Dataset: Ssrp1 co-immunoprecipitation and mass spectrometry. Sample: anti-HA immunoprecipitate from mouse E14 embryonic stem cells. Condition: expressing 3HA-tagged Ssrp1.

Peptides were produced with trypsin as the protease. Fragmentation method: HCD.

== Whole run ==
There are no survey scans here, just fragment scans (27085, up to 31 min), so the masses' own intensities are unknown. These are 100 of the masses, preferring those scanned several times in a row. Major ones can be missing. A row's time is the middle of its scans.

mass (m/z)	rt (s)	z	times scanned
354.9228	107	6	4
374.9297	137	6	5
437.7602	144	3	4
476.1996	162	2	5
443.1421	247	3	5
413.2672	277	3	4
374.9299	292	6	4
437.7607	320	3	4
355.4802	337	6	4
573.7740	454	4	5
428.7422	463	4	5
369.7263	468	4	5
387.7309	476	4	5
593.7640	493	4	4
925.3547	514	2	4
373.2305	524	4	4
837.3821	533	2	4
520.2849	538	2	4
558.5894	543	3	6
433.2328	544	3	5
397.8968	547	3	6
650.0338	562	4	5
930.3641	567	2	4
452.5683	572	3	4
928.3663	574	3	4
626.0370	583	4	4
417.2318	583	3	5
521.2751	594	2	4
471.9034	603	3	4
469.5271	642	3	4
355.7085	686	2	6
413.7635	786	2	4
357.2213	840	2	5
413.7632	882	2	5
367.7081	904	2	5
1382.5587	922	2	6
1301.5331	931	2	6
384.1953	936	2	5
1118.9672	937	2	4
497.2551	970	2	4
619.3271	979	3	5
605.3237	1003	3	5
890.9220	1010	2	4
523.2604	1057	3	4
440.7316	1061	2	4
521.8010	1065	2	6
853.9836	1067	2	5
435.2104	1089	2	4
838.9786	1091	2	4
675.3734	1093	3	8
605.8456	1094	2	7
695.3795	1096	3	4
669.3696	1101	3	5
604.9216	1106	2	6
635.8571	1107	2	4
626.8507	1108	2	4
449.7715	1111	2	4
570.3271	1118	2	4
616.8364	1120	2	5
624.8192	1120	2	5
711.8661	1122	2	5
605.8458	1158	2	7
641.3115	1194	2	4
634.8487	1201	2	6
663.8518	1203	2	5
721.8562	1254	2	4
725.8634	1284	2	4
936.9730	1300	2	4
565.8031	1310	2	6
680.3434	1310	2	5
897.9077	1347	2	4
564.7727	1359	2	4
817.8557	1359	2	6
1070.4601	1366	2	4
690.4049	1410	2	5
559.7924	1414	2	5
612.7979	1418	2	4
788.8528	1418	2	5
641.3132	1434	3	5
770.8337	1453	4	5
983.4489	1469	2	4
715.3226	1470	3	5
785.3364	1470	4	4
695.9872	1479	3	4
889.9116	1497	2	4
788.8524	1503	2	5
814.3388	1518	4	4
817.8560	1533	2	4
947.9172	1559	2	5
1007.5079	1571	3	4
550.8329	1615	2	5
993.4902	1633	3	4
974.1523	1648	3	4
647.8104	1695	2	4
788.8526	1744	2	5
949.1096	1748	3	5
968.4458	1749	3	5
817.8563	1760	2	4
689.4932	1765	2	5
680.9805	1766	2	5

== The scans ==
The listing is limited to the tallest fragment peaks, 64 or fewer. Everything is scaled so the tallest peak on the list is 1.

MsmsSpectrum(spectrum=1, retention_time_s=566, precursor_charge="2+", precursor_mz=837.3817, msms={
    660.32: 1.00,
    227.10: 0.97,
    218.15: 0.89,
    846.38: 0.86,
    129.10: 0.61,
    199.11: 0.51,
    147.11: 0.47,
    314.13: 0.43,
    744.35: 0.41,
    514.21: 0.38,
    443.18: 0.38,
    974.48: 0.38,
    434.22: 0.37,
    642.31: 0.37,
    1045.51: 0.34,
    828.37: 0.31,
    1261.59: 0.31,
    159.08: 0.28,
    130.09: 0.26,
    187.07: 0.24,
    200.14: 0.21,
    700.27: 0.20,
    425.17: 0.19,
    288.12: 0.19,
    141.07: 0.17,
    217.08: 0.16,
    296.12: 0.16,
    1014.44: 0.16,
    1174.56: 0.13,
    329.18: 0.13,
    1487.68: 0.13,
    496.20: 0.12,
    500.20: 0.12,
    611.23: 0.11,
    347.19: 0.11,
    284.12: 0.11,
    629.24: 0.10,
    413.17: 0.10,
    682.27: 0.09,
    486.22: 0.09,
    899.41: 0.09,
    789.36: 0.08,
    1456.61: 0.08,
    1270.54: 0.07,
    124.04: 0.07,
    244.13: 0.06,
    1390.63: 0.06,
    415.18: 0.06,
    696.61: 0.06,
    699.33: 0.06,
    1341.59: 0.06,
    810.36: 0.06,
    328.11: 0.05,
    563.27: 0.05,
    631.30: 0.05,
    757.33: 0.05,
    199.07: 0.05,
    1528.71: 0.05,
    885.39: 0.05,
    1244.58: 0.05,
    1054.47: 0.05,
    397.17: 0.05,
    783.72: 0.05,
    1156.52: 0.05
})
Matched peaks:
147.11,y1+
218.15,y2+
347.19,y3+
434.22,y4+
563.27,y5+
660.32,y6+
789.36,y7+
846.38,y8+
974.48,y9+
1045.51,y10+
1174.56,y11+
1261.59,y12+
631.30,y12++
1390.63,y13+
1487.68,y14+
744.35,y14++
187.07,b2+
284.12,b3+
413.17,b4+
500.20,b5+
629.24,b6+
700.27,b7+
828.37,b8+
885.39,b9+
1014.44,b10+
1456.61,b14+
129.10,y1-H2O+
130.09,y1-NH3+
200.14,y2-H2O+
329.18,y3-H2O+
642.31,y6-H2O+
415.18,y8-NH3++
611.23,b6-H2O+
682.27,b7-H2O+
810.36,b8-H2O+
159.08,a2+
199.11,int EP-CO
217.08,int ES
227.10,int EP
288.12,int SEA
296.12,int PES-H2O
314.13,int PES
443.18,int EPES
514.21,int PESEA
Ranking:
  GEPESEAKGEPESEAK (confidence 99%)

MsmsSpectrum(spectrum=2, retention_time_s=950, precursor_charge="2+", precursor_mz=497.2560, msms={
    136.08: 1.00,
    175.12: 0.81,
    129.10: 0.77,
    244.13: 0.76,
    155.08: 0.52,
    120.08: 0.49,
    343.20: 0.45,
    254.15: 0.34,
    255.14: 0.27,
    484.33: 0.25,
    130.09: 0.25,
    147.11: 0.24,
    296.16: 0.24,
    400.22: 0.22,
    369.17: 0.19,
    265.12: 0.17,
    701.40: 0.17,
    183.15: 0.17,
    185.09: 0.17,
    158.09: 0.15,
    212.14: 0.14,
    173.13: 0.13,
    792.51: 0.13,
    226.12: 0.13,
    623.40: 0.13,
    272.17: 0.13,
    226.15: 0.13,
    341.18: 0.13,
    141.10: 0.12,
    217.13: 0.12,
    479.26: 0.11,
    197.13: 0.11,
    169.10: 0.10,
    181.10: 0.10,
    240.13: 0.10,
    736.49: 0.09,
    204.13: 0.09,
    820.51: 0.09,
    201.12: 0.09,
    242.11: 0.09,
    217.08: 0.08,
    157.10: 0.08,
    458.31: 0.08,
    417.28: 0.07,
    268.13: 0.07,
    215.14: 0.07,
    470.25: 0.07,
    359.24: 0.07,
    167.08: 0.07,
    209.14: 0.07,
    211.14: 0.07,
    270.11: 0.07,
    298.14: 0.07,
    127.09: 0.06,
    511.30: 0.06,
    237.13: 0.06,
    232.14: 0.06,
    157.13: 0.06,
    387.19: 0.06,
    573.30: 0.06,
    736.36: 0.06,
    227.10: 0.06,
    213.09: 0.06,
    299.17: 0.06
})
Matched peaks:
175.12,y1+
359.24,y3+
458.31,y4+
701.40,y6+
158.09,y1-NH3+
265.12,a2+
136.08,imm(Y)
Ranking:
  YENEVALR (confidence 95%)

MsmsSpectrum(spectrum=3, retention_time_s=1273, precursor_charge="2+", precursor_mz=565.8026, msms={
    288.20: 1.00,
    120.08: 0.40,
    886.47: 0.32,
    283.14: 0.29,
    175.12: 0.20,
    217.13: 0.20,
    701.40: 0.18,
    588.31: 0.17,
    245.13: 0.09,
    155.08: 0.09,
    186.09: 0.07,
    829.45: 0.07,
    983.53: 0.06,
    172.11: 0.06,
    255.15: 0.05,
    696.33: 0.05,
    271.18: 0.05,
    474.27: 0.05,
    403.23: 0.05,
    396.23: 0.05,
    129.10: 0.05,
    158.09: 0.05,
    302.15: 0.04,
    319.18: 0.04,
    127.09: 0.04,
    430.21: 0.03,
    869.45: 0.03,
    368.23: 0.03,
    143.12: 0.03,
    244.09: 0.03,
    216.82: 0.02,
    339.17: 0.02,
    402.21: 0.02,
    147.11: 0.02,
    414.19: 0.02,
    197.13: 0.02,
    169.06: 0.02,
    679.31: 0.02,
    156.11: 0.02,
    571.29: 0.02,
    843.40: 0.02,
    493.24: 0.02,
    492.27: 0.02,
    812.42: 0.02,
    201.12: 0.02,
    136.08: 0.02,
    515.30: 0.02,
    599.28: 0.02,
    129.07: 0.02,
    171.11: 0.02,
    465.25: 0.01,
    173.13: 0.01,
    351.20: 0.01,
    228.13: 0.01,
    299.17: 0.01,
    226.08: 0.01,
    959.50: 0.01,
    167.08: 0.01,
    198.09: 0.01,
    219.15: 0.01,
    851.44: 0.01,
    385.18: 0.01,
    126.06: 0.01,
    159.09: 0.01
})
Matched peaks:
175.12,y1+
288.20,y2+
403.23,y3+
474.27,y4+
588.31,y5+
701.40,y6+
351.20,y6++
829.45,y7+
886.47,y8+
983.53,y9+
492.27,y9++
245.13,b2+
302.15,b3+
430.21,b4+
843.40,b8+
158.09,y1-NH3+
271.18,y2-NH3+
571.29,y5-NH3+
812.42,y7-NH3+
869.45,y8-NH3+
217.13,a2+
402.21,a4+
127.09,int PG-CO
155.08,int PG
186.09,int GQ
228.13,int LN
283.14,int PGQ
299.17,int GQL
396.23,int PGQL
120.08,imm(F)
Ranking:
  FPGQLNADLR (confidence 99%)

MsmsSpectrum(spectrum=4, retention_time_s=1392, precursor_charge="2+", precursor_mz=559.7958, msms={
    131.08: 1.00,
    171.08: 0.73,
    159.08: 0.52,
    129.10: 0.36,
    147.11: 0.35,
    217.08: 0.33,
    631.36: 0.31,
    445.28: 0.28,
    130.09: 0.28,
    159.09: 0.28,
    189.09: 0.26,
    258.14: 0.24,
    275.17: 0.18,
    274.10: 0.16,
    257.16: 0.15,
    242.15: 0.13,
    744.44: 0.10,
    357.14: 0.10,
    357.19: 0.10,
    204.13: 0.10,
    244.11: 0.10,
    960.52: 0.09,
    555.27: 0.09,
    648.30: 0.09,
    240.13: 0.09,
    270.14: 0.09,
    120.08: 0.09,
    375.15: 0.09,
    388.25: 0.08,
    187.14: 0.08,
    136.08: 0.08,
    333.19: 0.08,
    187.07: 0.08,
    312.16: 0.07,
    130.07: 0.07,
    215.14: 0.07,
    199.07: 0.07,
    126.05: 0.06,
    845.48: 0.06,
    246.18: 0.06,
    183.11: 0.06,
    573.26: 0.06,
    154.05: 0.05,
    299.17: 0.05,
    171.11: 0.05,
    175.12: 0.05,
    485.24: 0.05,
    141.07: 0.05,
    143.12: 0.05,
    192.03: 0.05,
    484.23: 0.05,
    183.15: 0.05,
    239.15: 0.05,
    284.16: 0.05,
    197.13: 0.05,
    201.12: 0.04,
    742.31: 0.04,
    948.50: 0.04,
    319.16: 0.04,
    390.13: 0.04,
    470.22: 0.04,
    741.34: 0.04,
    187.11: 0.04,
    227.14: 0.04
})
Matched peaks:
147.11,y1+
275.17,y2+
388.25,y3+
445.28,y4+
631.36,y5+
744.44,y6+
845.48,y7+
960.52,y8+
159.08,b2+
274.10,b3+
375.15,b4+
129.10,y1-H2O+
130.09,y1-NH3+
257.16,y2-H2O+
258.14,y2-NH3+
141.07,b2-H2O+
357.14,b4-H2O+
470.22,b5-H2O+
131.08,a2+
143.12,int GI-CO
171.11,int GI
187.07,int AD
187.14,int TL-CO
189.09,int DT-CO
197.13,int TL-H2O
199.07,int DT-H2O
215.14,int TL
217.08,int DT
242.15,int IQ
244.11,int WG
299.17,int GIQ
357.19,int LWG
159.09,imm(W)
Ranking:
  SADTLWGIQK (confidence 99%)

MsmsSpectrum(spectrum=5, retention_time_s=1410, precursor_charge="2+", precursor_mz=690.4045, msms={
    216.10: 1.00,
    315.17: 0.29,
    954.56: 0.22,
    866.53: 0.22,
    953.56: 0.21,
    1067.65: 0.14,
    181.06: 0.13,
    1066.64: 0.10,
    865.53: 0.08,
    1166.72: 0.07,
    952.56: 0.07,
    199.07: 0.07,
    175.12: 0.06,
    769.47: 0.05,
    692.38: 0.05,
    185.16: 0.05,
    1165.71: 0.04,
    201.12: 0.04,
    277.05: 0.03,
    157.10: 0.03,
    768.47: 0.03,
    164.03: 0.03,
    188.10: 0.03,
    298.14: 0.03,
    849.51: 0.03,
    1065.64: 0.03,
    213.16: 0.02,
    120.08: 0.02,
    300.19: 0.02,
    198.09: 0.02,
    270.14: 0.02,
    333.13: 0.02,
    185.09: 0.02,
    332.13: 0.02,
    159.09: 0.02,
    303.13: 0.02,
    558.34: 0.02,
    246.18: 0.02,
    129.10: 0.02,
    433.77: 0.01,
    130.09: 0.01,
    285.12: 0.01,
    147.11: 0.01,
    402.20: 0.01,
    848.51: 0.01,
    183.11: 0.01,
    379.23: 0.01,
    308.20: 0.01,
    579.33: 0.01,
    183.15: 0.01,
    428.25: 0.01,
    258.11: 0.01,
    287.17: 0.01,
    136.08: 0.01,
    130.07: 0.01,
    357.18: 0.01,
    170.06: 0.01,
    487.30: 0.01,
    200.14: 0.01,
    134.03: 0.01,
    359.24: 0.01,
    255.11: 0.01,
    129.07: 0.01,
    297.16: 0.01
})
Matched peaks:
175.12,y1+
359.24,y3+
487.30,y4+
558.34,y5+
768.47,y7+
865.53,y8+
952.56,y9+
1065.64,y10+
216.10,b2+
315.17,b3+
428.25,b4+
198.09,b2-H2O+
199.07,b2-NH3+
297.16,b3-H2O+
298.14,b3-NH3+
188.10,a2+
287.17,a3+
157.10,int SP-CO
183.11,int IS-H2O
185.09,int SP
185.16,int VI-CO
201.12,int IS
213.16,int VI
300.19,int VIS
308.20,int PPL
379.23,int PPLA
Ranking:
  SQVISPPLAQAIR (confidence 99%)

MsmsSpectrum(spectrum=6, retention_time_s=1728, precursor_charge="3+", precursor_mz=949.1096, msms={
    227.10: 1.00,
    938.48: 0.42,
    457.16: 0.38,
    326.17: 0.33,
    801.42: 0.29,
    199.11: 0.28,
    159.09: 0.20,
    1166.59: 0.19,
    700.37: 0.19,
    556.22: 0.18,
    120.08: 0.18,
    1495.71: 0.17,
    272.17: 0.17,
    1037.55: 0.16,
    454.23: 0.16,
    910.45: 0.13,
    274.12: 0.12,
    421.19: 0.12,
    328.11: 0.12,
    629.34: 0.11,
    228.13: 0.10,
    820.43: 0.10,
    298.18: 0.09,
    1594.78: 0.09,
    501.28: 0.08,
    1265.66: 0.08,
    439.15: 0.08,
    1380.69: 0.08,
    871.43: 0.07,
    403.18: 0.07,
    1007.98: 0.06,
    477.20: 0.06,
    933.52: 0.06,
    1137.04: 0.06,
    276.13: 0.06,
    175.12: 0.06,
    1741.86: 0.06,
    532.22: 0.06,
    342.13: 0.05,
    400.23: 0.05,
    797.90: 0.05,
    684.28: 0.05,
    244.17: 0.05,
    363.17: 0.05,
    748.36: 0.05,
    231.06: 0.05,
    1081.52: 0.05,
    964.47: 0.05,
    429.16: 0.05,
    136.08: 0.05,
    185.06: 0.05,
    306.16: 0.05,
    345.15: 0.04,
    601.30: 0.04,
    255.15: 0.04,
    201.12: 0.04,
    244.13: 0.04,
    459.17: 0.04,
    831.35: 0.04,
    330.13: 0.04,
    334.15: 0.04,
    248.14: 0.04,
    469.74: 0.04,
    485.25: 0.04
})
Matched peaks:
175.12,y1+
272.17,y2+
400.23,y3+
501.28,y4+
629.34,y5+
700.37,y6+
801.42,y7+
938.48,y8+
469.74,y8++
1037.55,y9+
1166.59,y10+
1265.66,y11+
1380.69,y12+
1495.71,y13+
748.36,y13++
1594.78,y14+
797.90,y14++
1741.86,y15+
871.43,y15++
964.47,y16++
1007.98,y17++
1081.52,y18++
231.06,b2+
328.11,b3+
457.16,b4+
556.22,b5+
831.35,b7+
255.15,y2-NH3+
1137.04,y19-NH3++
439.15,b4-H2O+
199.11,int PE-CO
227.10,int PE
228.13,int VQ
248.14,int QF-CO
274.12,int SW
276.13,int QF
306.16,int WF-CO
326.17,int PEV
330.13,int VDD
334.15,int WF
342.13,int DPE
345.15,int QFS-H2O
363.17,int QFS
403.18,int FSW-H2O
421.19,int FSW
454.23,int PEVQ
477.20,int FVDD
601.30,int PEVQF
120.08,imm(F)
159.09,imm(W)
Ranking:
  DDPEVQFSWFVDDVEVHTAQTQPR (confidence 99%)

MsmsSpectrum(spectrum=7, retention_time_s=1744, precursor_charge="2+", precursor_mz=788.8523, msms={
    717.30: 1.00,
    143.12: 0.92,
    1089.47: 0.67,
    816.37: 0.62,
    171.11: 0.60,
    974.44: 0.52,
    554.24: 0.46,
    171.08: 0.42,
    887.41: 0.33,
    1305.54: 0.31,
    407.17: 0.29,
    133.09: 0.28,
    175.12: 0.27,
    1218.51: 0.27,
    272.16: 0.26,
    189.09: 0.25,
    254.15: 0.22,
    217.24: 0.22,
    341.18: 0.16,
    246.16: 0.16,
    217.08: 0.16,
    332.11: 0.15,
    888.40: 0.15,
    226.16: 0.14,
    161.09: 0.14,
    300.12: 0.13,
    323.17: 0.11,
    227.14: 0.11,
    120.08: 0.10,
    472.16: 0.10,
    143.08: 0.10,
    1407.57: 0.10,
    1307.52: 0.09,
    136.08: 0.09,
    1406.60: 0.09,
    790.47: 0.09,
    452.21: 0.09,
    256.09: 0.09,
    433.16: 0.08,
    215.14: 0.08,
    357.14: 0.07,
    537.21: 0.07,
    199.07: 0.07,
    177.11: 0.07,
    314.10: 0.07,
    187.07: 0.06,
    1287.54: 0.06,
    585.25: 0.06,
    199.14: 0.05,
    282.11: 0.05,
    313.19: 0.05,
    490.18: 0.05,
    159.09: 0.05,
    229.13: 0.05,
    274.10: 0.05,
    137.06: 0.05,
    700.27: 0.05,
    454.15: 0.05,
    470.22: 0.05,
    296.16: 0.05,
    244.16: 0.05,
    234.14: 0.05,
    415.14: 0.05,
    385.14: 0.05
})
Matched peaks:
244.16,y2+
974.44,b10+
1089.47,b11+
1218.51,b12+
226.16,y2-H2O+
227.14,y2-NH3+
341.18,y3-H2O+
470.22,y4-H2O+
585.25,b6-NH3+
Ranking:
  SNVDVSSGVEDEDPK (confidence 90%)

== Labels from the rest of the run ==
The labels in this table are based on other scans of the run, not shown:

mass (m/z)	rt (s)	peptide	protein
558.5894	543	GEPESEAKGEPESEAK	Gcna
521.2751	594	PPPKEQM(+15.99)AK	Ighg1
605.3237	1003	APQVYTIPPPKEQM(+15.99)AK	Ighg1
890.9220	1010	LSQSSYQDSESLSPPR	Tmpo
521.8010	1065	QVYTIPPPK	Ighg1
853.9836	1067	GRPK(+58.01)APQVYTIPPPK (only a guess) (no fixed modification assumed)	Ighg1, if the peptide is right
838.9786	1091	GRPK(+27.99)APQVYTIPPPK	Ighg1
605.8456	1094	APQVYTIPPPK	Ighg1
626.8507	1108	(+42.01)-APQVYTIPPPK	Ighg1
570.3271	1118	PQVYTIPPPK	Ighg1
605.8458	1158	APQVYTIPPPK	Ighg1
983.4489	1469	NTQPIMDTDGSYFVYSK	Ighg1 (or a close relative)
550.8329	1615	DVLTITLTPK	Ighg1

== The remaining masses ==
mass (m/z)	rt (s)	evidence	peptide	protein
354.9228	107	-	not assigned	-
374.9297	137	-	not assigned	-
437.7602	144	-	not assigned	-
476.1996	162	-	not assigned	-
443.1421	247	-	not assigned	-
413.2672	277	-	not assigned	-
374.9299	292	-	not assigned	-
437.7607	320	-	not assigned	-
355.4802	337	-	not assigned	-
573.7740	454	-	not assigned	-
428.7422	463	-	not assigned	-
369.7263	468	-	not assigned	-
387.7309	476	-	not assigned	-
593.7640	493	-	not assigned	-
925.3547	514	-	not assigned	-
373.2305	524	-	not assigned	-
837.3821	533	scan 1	GEPESEAKGEPESEAK	Gcna
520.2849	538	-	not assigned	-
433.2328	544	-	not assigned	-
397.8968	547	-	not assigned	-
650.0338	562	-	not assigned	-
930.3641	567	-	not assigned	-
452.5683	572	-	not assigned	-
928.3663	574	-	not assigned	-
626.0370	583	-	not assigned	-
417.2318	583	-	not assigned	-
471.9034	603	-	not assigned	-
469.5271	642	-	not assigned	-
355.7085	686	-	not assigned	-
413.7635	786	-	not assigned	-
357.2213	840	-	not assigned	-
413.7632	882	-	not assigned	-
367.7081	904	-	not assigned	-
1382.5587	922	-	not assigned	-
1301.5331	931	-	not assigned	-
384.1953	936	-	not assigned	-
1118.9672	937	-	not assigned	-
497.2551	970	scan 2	YENEVALR	KRT10 of Homo sapiens (or a close relative), a contaminant
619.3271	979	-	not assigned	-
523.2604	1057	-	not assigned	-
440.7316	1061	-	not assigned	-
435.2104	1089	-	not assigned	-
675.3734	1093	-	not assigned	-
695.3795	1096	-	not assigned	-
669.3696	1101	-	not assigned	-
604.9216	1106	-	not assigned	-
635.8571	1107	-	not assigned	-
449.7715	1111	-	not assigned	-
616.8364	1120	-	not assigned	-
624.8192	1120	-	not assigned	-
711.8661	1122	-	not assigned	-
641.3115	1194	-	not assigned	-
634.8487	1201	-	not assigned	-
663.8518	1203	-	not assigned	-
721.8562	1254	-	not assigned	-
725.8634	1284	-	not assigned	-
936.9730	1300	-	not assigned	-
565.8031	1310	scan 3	FPGQLNADLR	Tubb5 (or a close relative)
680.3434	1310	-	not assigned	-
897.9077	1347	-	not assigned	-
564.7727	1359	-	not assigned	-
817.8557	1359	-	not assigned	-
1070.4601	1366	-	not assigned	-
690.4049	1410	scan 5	SQVISPPLAQAIR	Tmpo
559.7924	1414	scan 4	SADTLWGIQK	Ldha
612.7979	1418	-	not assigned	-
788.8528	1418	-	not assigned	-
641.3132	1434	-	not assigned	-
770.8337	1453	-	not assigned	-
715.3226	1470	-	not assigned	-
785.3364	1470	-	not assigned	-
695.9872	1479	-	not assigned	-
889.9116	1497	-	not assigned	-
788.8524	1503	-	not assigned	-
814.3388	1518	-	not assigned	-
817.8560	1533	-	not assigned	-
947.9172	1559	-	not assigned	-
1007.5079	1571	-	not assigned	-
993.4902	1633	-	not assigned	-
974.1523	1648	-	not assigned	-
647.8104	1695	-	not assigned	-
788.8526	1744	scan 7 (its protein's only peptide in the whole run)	SNVDVSSGVEDEDPK	Pitpnm3 (rests on one peptide)
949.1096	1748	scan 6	DDPEVQFSWFVDDVEVHTAQTQPR	Ighg1
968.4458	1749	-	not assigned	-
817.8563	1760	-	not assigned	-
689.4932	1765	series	probably a PEG-type polymer or detergent, in a series with steps of C2H4O	-
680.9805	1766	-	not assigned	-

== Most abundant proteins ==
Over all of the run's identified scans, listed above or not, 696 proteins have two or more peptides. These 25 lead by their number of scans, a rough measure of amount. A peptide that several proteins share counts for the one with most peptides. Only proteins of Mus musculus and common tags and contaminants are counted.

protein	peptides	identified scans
Ig gamma-1 chain C region secreted form (Ighg1, P01868)	63	207
Lamina-associated polypeptide 2, isoforms alpha/zeta (Tmpo, Q61033)	78	146
FACT complex subunit SPT16 (Supt16h, Q920B9)	75	104
Poly [ADP-ribose] polymerase 1 (Parp1, P11103)	63	95
FACT complex subunit SSRP1 (Ssrp1, Q08943)	54	88
Complement C3 (C3, P01027)	60	65
Vimentin (Vim, P20152)	41	56
Germ cell nuclear acidic protein (Gcna, A0A1D9BZF0)	31	56
Keratin, type II cytoskeletal 1 (KRT1, P04264, Homo sapiens), a common contaminant	41	52
Keratin, type I cytoskeletal 10 (KRT10, P13645, Homo sapiens), a common contaminant	36	47
Inner nuclear membrane protein Man1 (Lemd3, Q9WU40)	38	46
Lamina-associated polypeptide 2, isoforms beta/delta/epsilon/gamma (Tmpo, Q61029)	28	45
Actin, cytoplasmic 2 (Actg1, P63260) (or a close relative)	31	44
Elongation factor 1-alpha 1 (Eef1a1, P10126)	30	42
Tubulin beta-5 chain (Tubb5, P99024)	24	42
Unconventional myosin-Ib (Myo1b, P46735)	38	40
Trypsin (P00761, Sus scrofa), a common contaminant	16	37
Breast cancer anti-estrogen resistance protein 1 (Bcar1, Q61140)	30	36
Keratin, type I cytoskeletal 9 (KRT9, P35527, Homo sapiens), a common contaminant	27	36
DNA ligase 3 (Lig3, P97386)	34	34
Keratin, type II cytoskeletal 2 epidermal (KRT2, P35908, Homo sapiens), a common contaminant	33	34
Glyceraldehyde-3-phosphate dehydrogenase (Gapdh, P16858)	24	34
Tubulin alpha-1A chain (Tuba1a, P68369) (or a close relative)	24	33
Pregnancy zone protein (Pzp, Q61838)	29	30
Heat shock cognate 71 kDa protein (Hspa8, P63017)	27	30